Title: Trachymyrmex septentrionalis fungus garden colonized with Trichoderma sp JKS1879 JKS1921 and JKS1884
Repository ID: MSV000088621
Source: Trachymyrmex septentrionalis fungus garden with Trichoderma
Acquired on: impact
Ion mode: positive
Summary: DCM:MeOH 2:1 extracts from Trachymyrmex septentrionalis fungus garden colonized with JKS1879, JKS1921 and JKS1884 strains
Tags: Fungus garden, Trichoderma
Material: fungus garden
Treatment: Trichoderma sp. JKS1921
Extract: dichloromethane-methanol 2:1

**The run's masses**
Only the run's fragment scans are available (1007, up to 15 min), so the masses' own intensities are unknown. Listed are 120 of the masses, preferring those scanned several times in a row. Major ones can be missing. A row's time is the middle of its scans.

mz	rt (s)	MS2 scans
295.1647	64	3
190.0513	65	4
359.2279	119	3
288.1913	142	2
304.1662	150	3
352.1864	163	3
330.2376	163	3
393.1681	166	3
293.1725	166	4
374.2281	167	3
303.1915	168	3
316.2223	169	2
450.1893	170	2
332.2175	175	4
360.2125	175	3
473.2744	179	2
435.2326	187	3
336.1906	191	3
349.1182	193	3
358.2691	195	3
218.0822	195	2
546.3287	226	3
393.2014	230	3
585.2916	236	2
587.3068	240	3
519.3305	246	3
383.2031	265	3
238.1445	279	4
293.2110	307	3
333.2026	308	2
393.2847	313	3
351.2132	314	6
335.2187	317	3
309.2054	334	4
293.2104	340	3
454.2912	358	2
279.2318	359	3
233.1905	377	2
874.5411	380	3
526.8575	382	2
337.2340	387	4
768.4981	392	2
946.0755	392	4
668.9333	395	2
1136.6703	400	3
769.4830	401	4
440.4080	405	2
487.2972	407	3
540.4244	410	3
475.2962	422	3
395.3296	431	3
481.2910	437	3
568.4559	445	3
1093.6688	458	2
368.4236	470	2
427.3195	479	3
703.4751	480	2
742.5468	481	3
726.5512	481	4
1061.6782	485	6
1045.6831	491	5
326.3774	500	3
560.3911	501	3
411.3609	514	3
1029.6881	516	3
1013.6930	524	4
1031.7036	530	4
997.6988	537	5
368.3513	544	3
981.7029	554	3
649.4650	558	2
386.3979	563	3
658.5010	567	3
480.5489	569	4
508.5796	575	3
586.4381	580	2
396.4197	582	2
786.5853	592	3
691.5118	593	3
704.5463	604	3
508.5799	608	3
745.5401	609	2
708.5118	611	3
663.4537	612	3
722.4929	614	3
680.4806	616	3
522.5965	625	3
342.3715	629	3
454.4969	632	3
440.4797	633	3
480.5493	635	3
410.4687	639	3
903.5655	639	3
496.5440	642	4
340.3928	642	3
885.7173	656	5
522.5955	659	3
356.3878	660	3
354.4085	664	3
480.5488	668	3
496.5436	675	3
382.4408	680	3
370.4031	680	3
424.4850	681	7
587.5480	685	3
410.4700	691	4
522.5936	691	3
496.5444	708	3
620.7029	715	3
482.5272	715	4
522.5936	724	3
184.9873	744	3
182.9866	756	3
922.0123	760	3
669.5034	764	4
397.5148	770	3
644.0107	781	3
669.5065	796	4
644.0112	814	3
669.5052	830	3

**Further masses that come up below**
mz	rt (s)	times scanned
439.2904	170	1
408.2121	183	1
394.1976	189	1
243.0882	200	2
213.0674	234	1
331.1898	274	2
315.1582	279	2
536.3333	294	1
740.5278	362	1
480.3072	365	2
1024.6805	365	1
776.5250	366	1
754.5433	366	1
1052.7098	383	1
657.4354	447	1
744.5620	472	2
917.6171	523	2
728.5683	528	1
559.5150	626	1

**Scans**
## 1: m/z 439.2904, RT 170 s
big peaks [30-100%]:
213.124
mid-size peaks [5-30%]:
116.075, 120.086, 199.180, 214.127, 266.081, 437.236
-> [M+H]+ of C22H38N4O5; a weak lead is CCC(C)C(N)C(=O)NC(CC(C)C)C(=O)N1CCCC1C(=O)N1CCCC1C(=O)O or something close to it. Class: Polypeptides.
Peak assignments: m/z 213.124 C10H17N2O3+ | m/z 199.180 C11H23N2O+
Candidates for C22H38N4O5 [M+H]+, with the chance of each: CCC(C)C(N)C(=O)NC(CC(C)C)C(=O)N1CCCC1C(=O)N1CCCC1C(=O)O: 15% | CCC(C)C(NC(=O)C(N)CC(C)C)C(=O)N1CCCC1C(=O)N1CCCC1C(=O)O (in silico): 6% | CC(C)CC(N)C(=O)NC(CC(C)C)C(=O)N1CCCC1C(=O)N1CCCC1C(=O)O (in silico): 5% | CCC(C)C(N)C(=O)NC(C(=O)N1CCCC1C(=O)N1CCCC1C(=O)O)C(C)CC (in silico): 4% | other: 70%

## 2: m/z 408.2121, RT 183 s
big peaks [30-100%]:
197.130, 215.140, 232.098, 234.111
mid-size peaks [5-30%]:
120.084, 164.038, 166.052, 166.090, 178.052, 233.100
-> [M+H]+ of C20H29N3O6; probably CCC(C)C(NC(=O)CCC(N)C(=O)O)C(=O)NC(Cc1ccccc1)C(=O)O or a near isomer.
Peak assignments: m/z 234.111 C8H16N3O5+ | m/z 232.098 C13H14NO3+ | m/z 215.140 C10H19N2O3+ | m/z 197.130 C10H17N2O2+ | m/z 178.052 C9H8NO3+ | m/z 166.052 C11H6N2+•

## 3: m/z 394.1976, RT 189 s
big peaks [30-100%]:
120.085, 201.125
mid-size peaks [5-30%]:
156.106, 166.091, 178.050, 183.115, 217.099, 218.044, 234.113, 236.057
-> [M+H]+ of C19H27N3O6; a weak lead is Asp-Leu-Phe, CC(C)CC(NC(=O)C(N)CC(=O)O)C(=O)NC(Cc1ccccc1)C(=O)O or something close to it.
Peak assignments: m/z 236.057 C11H10NO5+ | m/z 234.113 C13H16NO3+ | m/z 217.099 C12H13N2O2+ | m/z 201.125 C9H17N2O3+ | m/z 183.115 C9H15N2O2+ | m/z 178.050 C9H8NO3+

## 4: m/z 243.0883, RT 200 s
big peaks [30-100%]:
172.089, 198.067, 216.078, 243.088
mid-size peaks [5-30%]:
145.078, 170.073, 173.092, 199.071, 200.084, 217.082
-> Putatively lumichrome (C12H10N4O2, [M+H]+): Cc1cc2nc3nc(O)nc(O)c3nc2cc1C. Compound class: Pteridines and derivatives.
Peak assignments: m/z 243.088 C12H11N4O2+ (precursor) | m/z 216.078 C11H10N3O2+ (loss of HCN) | m/z 200.084 C11H10N3O+ (loss of HNCO) | m/z 198.067 C11H8N3O+ (loss of CH3NO) | m/z 172.089 C10H10N3+ (loss of C2HNO2)

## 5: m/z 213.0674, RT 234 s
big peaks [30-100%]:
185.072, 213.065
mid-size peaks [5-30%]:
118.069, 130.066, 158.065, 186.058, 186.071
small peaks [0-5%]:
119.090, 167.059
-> Likely 2-Amino-3H-phenoxazin-3-one, Nc1cc2nc3ccccc3oc-2cc1=O (C12H8N2O2, [M+H]+). A better scan would help confirm this.
Peak assignments: m/z 213.065 C12H9N2O2+ (precursor) | m/z 185.072 C11H9N2O+ (loss of CO) | m/z 130.066 C9H8N+ (loss of C3HNO2)
Candidates for C12H8N2O2 [M+H]+, with the chance of each: 2-Amino-3H-phenoxazin-3-one, Nc1cc2nc3ccccc3oc-2cc1=O: 75% | other: 25%

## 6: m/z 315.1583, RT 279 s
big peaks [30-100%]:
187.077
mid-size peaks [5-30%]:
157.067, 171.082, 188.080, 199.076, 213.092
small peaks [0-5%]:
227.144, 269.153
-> Tentatively CC(=O)c1ccc2c(c1)C(=O)CC1C(C)(C(=O)O)CCCC21C (C19H22O4, [M+H]+). Class: Prenol lipids.
Peak assignments: m/z 269.153 C18H21O2+ (loss of CH2O2) | m/z 227.144 C16H19O+ (loss of C3H4O3) | m/z 213.092 C14H13O2+ | m/z 199.076 C13H11O2+ | m/z 187.077 C12H11O2+ | m/z 171.082 C12H11O+ | m/z 157.067 C11H9O+
Candidates for C19H22O4 [M+H]+, with the chance of each: CC(=O)c1ccc2c(c1)C(=O)CC1C(C)(C(=O)O)CCCC21C: 60% | other: 40%

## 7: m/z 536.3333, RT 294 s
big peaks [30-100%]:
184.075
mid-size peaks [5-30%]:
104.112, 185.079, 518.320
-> Probably PC 18:1, C26H50NO8P, as [M+H]+. A better scan would help confirm this.
Peak assignments: m/z 184.075 C5H15NO4P+

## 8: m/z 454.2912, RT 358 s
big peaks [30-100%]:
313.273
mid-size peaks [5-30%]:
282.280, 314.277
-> LPE 16:0, C21H44NO7P, [M+H]+; lysophosphatidylethanolamine by its class-specific fragments. Branching and the place of the chain on the backbone are not determined.
Peak assignments: m/z 313.273 C19H37O3+ | m/z 282.280 C18H36NO+

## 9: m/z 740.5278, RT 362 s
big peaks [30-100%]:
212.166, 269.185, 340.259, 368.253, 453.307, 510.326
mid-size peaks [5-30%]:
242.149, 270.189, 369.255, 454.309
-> [M+H]+ of C37H69N7O8; a weak lead is Hypocrin NPDG A, CCCCCCCC(=O)NC(C)(C)C(=O)NCC(=O)NC(C(=O)NC(C)(C)C(=O)NCC(=O)NC(C(=O)NC(CO)CC(C)C)C(C)CC)C(C)C or something close to it. Class: Polypeptides.
Peak assignments: m/z 510.326 C20H44N7O8+ | m/z 368.253 C14H34N5O6+ | m/z 212.166 C12H22NO2+
Candidates for C37H69N7O8 [M+H]+, with the chance of each: Hypocrin NPDG A, CCCCCCCC(=O)NC(C)(C)C(=O)NCC(=O)NC(C(=O)NC(C)(C)C(=O)NCC(=O)NC(C(=O)NC(CO)CC(C)C)C(C)CC)C(C)C: 33% | other: 67%

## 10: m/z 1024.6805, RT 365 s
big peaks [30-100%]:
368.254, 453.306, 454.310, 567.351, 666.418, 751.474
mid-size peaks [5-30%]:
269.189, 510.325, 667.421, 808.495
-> [M+H]+ of C49H89N11O12; probably Hypocrin NPDG D, CCCCCCCC(=O)NC(C)(C)C(=O)NCC(=O)NC(C(=O)NC(C)(C)C(=O)NCC(=O)NCC(=O)NC(C(=O)NC(C)(C)C(=O)NCC(=O)NC(C(=O)NC(CO)CC(C)C)C(C)C)C(C)C)C(C)C or a near isomer.
Peak assignments: m/z 269.189 C14H25N2O3+

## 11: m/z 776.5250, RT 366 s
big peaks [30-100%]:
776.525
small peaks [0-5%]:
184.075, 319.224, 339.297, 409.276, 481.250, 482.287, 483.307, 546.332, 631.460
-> Level 3: PC 36:7 | C44H74NO8P | [M+H]+. Only the total of carbons and double bonds is known.
Peak assignments: m/z 776.525 C44H75NO8P+ (precursor) | m/z 546.332 C28H51O8P+• | m/z 482.287 C22H45NO8P+ | m/z 184.075 C5H15NO4P+

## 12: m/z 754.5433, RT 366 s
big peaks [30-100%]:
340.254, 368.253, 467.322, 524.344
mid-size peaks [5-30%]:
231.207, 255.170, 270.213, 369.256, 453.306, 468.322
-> [M+H]+ of C38H71N7O8; a weak lead is Hypocrin NPDG C, CCCCCCCC(=O)NC(C)(C)C(=O)NCC(=O)NC(CC(C)C)C(=O)NC(C)(C)C(=O)NCC(=O)NC(C(=O)NC(CO)CC(C)C)C(C)CC or something close to it. Class: Polypeptides.
Peak assignments: m/z 468.322 C23H42N5O5+ | m/z 368.253 C14H34N5O6+ | m/z 340.254 C22H32N2O+• | m/z 231.207 C12H27N2O2+

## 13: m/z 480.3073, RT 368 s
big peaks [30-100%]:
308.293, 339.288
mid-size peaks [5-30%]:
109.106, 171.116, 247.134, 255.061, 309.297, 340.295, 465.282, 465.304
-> [M+H]+ of LPE 18:1, C23H46NO7P (rule-based lipid annotation). Double-bond position and branching are not determined.
Peak assignments: m/z 247.134 C15H19O3+

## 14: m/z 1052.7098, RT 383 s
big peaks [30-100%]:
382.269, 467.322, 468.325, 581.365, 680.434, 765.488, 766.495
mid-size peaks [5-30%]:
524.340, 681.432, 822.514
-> [M+H]+ of C51H93N11O12; a weak lead is CCCCCCCC(=O)NC(C)(CC)C(=O)NCC(=O)NC(C(=O)NC(C)(C)C(=O)NCC(=O)NCC(=O)NC(C(=O)NC(C)(C)C(=O)NCC(=O)NC(C(=O)NC(CO)CC(C)C)C(C)CC)C(C)C)C(C)C or something close to it. Class: Polypeptides.
Candidates for C51H93N11O12 [M+H]+, with the chance of each: CCCCCCCC(=O)NC(C)(CC)C(=O)NCC(=O)NC(C(=O)NC(C)(C)C(=O)NCC(=O)NCC(=O)NC(C(=O)NC(C)(C)C(=O)NCC(=O)NC(C(=O)NC(CO)CC(C)C)C(C)CC)C(C)C)C(C)C: 31% | Hypocrin NPDG G, CCCCCCCC(=O)NC(C)(C)C(=O)NCC(=O)NC(CC(C)C)C(=O)NC(C)(C)C(=O)NCC(=O)NCC(=O)NC(C(=O)NC(C)(C)C(=O)NCC(=O)NC(C(=O)NC(CO)CC(C)C)C(C)CC)C(C)C: 4% | other: 65%

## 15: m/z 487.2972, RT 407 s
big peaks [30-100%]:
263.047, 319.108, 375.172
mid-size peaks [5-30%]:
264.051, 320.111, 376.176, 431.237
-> Tentatively CC(C)(C)c1cc2c(c(C(C)(C)C)c1)OP(=O)(O)Oc1c(cc(C(C)(C)C)cc1C(C)(C)C)C2 (C29H43O4P, [M+H]+). A better scan would help confirm this.
Peak assignments: m/z 431.237 C25H36O4P+ (loss of C4H8) | m/z 375.172 C21H28O4P+ | m/z 263.047 C13H12O4P+
Candidates for C29H43O4P [M+H]+, with the chance of each: CC(C)(C)c1cc2c(c(C(C)(C)C)c1)OP(=O)(O)Oc1c(cc(C(C)(C)C)cc1C(C)(C)C)C2: 53% | other: 47%

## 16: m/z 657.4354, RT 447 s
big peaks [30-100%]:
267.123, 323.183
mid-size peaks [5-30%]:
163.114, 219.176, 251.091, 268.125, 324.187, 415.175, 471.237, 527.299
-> Tentatively CC(C)(C)c1cc(CCC(=O)OCC(CO)(CO)COC(=O)CCc2cc(C(C)(C)C)c(O)c(C(C)(C)C)c2)cc(C(C)(C)C)c1O (C39H60O8, [M+H]+). Class: Benzene and substituted derivatives.
Peak assignments: m/z 471.237 C27H35O7+ | m/z 415.175 C23H27O7+ | m/z 323.183 C25H23+ | m/z 267.123 C14H19O5+ | m/z 219.176 C15H23O+ | m/z 163.114 C11H15O+
Candidates for C39H60O8 [M+H]+, with the chance of each: CC(C)(C)c1cc(CCC(=O)OCC(CO)(CO)COC(=O)CCc2cc(C(C)(C)C)c(O)c(C(C)(C)C)c2)cc(C(C)(C)C)c1O: 65% | CC(C)(C)c1cc(CCC(=O)OCC(C)(COC(=O)CCc2cc(C(C)(C)C)c(O)c(C(C)(C)C)c2)C(O)O)cc(C(C)(C)C)c1O: 7% | other: 28%

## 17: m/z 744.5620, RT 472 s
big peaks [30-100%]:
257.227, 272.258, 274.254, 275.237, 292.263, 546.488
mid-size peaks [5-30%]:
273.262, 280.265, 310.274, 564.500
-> Lipid HexCer 35:2;O4 (C41H77NO10, [M+H]+); chains and positions are not fixed.
Peak assignments: m/z 564.500 C35H66NO4+ | m/z 310.274 C19H36NO2+ | m/z 292.263 C19H34NO+ | m/z 280.265 C18H34NO+ | m/z 275.237 C19H31O+ | m/z 274.254 C19H32N+ | m/z 272.258 C16H34NO2+ | m/z 257.227 C19H29+

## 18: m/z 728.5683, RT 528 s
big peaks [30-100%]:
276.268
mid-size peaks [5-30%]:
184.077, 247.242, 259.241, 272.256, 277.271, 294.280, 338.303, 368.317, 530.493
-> Lipid HexCer 35:2;O3 (C41H77NO9, [M+H]+); chains and positions are not fixed.
Peak assignments: m/z 368.317 C22H42NO3+ | m/z 294.280 C19H36NO+ | m/z 276.268 C19H34N+ | m/z 247.242 C18H31+ | m/z 184.077 C12H10NO+

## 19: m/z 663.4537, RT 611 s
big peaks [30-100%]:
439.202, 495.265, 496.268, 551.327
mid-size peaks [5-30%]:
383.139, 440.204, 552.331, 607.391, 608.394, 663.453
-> C42H63O4P, seen as [M+H]+. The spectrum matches Tris(2,4-di-tert-butylphenyl)phosphate, CC(C)(C)c1cc(C(C)(C)C)ccc1OP(=O)(Oc1ccc(C(C)(C)C)cc1C(C)(C)C)Oc1ccc(C(C)(C)C)cc1C(C)(C)C (MSI level 2). A positional isomer or stereoisomer could give the same spectrum. Belongs to Organic acids and derivatives > Organic phosphoric acids and derivatives.
Peak assignments: m/z 663.453 C42H64O4P+ (precursor) | m/z 607.391 C38H56O4P+ (loss of C4H8) | m/z 495.265 C30H40O4P+ | m/z 439.202 C26H32O4P+

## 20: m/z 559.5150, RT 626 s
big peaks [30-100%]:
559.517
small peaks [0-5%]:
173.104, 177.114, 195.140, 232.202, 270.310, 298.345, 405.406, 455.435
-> [M+Na]+ of C34H68N2O2; a weak lead is N-[2-(hexadecanoylamino)ethyl]hexadecanamide, CCCCCCCCCCCCCCCC(=O)NCCNC(=O)CCCCCCCCCCCCCCC or something close to it. Class: Fatty Acyls. Another ion of the same compound would help confirm this.
Peak assignments: m/z 559.517 C34H68N2NaO2+ (precursor) | m/z 405.406 C26H54NaO+ | m/z 195.140 C12H19O2+

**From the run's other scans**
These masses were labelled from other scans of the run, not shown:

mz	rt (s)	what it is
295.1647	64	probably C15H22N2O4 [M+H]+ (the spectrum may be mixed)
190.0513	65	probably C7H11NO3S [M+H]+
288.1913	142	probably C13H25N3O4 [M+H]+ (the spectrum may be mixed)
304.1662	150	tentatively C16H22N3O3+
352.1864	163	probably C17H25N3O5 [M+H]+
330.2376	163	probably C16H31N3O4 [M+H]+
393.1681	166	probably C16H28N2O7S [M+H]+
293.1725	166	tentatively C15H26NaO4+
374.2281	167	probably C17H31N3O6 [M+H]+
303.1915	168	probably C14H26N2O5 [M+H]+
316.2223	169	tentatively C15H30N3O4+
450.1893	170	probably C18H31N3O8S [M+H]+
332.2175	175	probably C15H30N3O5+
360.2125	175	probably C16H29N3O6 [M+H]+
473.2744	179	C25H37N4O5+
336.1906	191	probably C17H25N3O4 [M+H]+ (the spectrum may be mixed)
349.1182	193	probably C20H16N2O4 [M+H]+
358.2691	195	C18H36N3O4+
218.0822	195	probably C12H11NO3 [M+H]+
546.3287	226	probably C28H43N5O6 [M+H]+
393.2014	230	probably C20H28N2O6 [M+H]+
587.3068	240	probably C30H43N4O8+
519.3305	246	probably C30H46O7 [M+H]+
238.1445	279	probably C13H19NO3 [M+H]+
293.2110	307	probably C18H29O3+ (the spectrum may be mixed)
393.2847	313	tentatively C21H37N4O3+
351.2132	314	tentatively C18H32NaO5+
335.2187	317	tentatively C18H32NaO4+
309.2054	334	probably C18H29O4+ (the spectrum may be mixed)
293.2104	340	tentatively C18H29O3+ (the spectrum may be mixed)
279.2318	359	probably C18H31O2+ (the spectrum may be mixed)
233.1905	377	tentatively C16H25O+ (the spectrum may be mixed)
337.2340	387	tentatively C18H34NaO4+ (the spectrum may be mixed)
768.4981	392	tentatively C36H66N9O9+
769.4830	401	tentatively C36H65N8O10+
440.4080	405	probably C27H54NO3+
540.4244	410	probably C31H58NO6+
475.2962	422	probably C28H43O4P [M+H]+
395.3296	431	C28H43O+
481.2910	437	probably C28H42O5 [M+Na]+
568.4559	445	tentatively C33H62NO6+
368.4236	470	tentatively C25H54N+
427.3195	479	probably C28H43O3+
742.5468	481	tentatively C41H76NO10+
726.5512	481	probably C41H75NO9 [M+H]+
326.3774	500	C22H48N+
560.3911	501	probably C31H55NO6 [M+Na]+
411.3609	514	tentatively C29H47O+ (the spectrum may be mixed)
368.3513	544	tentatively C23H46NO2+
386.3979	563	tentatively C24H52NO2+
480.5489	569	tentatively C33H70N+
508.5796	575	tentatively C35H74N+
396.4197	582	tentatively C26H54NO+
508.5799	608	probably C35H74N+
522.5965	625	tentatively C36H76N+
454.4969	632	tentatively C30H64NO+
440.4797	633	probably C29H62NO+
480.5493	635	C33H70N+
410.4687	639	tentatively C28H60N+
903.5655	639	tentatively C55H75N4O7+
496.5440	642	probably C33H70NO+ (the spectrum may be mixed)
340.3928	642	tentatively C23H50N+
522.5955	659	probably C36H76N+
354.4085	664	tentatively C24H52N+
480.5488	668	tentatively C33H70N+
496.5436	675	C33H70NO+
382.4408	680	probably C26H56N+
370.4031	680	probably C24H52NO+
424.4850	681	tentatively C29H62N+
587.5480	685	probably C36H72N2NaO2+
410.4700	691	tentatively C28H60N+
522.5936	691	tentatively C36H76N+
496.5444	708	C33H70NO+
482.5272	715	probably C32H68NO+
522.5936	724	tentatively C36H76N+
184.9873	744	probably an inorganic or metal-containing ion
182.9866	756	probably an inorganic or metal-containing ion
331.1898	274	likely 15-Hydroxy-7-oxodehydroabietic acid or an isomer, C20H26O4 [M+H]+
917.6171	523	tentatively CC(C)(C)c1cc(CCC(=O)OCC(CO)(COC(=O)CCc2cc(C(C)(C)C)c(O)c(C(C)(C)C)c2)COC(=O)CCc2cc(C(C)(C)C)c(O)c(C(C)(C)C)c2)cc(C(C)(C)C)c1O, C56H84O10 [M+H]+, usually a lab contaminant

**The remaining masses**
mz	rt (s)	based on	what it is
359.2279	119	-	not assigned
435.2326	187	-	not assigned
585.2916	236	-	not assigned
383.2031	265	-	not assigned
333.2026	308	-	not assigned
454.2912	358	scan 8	LPE 16:0, C21H44NO7P [M+H]+
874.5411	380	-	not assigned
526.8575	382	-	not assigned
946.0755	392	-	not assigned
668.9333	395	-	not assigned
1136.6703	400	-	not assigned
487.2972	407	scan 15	tentatively CC(C)(C)c1cc2c(c(C(C)(C)C)c1)OP(=O)(O)Oc1c(cc(C(C)(C)C)cc1C(C)(C)C)C2, C29H43O4P [M+H]+, usually a lab contaminant
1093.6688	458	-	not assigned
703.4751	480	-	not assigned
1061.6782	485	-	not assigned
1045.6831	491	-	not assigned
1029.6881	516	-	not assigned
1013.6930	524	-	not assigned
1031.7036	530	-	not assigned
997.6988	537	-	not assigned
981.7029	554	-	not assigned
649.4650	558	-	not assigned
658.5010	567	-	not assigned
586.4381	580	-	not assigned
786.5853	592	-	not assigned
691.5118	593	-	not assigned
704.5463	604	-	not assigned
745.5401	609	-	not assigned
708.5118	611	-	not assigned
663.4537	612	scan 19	putatively Tris(2,4-di-tert-butylphenyl)phosphate, C42H63O4P [M+H]+, usually a lab contaminant
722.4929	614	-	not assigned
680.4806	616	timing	probably [M+NH4]+ of the molecule that gives 663.4537 (putatively Tris(2,4-di-tert-butylphenyl)phosphate), usually a lab contaminant
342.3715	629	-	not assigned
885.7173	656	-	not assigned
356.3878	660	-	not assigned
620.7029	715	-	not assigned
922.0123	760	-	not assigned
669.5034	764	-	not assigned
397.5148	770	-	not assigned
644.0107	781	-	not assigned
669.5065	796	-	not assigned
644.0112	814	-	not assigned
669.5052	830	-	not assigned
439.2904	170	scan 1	tentatively CCC(C)C(N)C(=O)NC(CC(C)C)C(=O)N1CCCC1C(=O)N1CCCC1C(=O)O or an isomer, C22H38N4O5 [M+H]+
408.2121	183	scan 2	likely CCC(C)C(NC(=O)CCC(N)C(=O)O)C(=O)NC(Cc1ccccc1)C(=O)O or an isomer, C20H29N3O6 [M+H]+
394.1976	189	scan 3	tentatively Asp-Leu-Phe or an isomer, C19H27N3O6 [M+H]+
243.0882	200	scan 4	putatively lumichrome, C12H10N4O2 [M+H]+
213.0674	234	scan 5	likely 2-Amino-3H-phenoxazin-3-one, C12H8N2O2 [M+H]+
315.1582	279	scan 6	tentatively CC(=O)c1ccc2c(c1)C(=O)CC1C(C)(C(=O)O)CCCC21C, C19H22O4 [M+H]+
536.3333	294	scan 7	likely PC 18:1, C26H50NO8P [M+H]+
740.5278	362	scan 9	tentatively Hypocrin NPDG A or an isomer, C37H69N7O8 [M+H]+
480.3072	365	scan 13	LPE 18:1, C23H46NO7P [M+H]+
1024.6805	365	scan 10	likely Hypocrin NPDG D or an isomer, C49H89N11O12 [M+H]+
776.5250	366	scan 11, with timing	PC 36:7, C44H74NO8P [M+H]+, though it may just be [M+Na]+ of the molecule that gives 754.5433 (tentatively Hypocrin NPDG C or an isomer)
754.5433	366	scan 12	tentatively Hypocrin NPDG C or an isomer, C38H71N7O8 [M+H]+
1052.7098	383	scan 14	tentatively CCCCCCCC(=O)NC(C)(CC)C(=O)NCC(=O)NC(C(=O)NC(C)(C)C(=O)NCC(=O)NCC(=O)NC(C(=O)NC(C)(C)C(=O)NCC(=O)NC(C(=O)NC(CO)CC(C)C)C(C)CC)C(C)C)C(C)C or an isomer, C51H93N11O12 [M+H]+
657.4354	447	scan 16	tentatively CC(C)(C)c1cc(CCC(=O)OCC(CO)(CO)COC(=O)CCc2cc(C(C)(C)C)c(O)c(C(C)(C)C)c2)cc(C(C)(C)C)c1O, C39H60O8 [M+H]+, usually a lab contaminant
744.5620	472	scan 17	HexCer 35:2;O4, C41H77NO10 [M+H]+
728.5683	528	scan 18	HexCer 35:2;O3, C41H77NO9 [M+H]+
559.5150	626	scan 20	tentatively N-[2-(hexadecanoylamino)ethyl]hexadecanamide or an isomer, C34H68N2O2 [M+Na]+, usually a lab contaminant

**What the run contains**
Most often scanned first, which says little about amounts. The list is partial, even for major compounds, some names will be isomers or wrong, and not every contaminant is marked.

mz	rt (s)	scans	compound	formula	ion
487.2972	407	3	tentatively CC(C)(C)c1cc2c(c(C(C)(C)C)c1)OP(=O)(O)Oc1c(cc(C(C)(C)C)cc1C(C)(C)C)C2, usually a lab contaminant	C29H43O4P	[M+H]+
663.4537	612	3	putatively Tris(2,4-di-tert-butylphenyl)phosphate, usually a lab contaminant	C42H63O4P	[M+H]+
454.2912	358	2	LPE 16:0	C21H44NO7P	[M+H]+
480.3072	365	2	LPE 18:1	C23H46NO7P	[M+H]+
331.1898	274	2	likely 15-Hydroxy-7-oxodehydroabietic acid or an isomer	C20H26O4	[M+H]+
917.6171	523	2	tentatively CC(C)(C)c1cc(CCC(=O)OCC(CO)(COC(=O)CCc2cc(C(C)(C)C)c(O)c(C(C)(C)C)c2)COC(=O)CCc2cc(C(C)(C)C)c(O)c(C(C)(C)C)c2)cc(C(C)(C)C)c1O, usually a lab contaminant	C56H84O10	[M+H]+
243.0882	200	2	putatively lumichrome	C12H10N4O2	[M+H]+
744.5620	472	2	HexCer 35:2;O4	C41H77NO10	[M+H]+
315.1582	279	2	tentatively CC(=O)c1ccc2c(c1)C(=O)CC1C(C)(C(=O)O)CCCC21C	C19H22O4	[M+H]+
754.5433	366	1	tentatively Hypocrin NPDG C or an isomer	C38H71N7O8	[M+H]+
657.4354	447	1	tentatively CC(C)(C)c1cc(CCC(=O)OCC(CO)(CO)COC(=O)CCc2cc(C(C)(C)C)c(O)c(C(C)(C)C)c2)cc(C(C)(C)C)c1O, usually a lab contaminant	C39H60O8	[M+H]+
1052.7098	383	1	tentatively CCCCCCCC(=O)NC(C)(CC)C(=O)NCC(=O)NC(C(=O)NC(C)(C)C(=O)NCC(=O)NCC(=O)NC(C(=O)NC(C)(C)C(=O)NCC(=O)NC(C(=O)NC(CO)CC(C)C)C(C)CC)C(C)C)C(C)C or an isomer	C51H93N11O12	[M+H]+
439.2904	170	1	tentatively CCC(C)C(N)C(=O)NC(CC(C)C)C(=O)N1CCCC1C(=O)N1CCCC1C(=O)O or an isomer	C22H38N4O5	[M+H]+
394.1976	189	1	tentatively Asp-Leu-Phe or an isomer	C19H27N3O6	[M+H]+
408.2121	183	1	likely CCC(C)C(NC(=O)CCC(N)C(=O)O)C(=O)NC(Cc1ccccc1)C(=O)O or an isomer	C20H29N3O6	[M+H]+
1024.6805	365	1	likely Hypocrin NPDG D or an isomer	C49H89N11O12	[M+H]+
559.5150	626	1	tentatively N-[2-(hexadecanoylamino)ethyl]hexadecanamide or an isomer, usually a lab contaminant	C34H68N2O2	[M+Na]+
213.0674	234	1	likely 2-Amino-3H-phenoxazin-3-one	C12H8N2O2	[M+H]+
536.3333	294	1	likely PC 18:1	C26H50NO8P	[M+H]+
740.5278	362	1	tentatively Hypocrin NPDG A or an isomer	C37H69N7O8	[M+H]+
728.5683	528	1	HexCer 35:2;O3	C41H77NO9	[M+H]+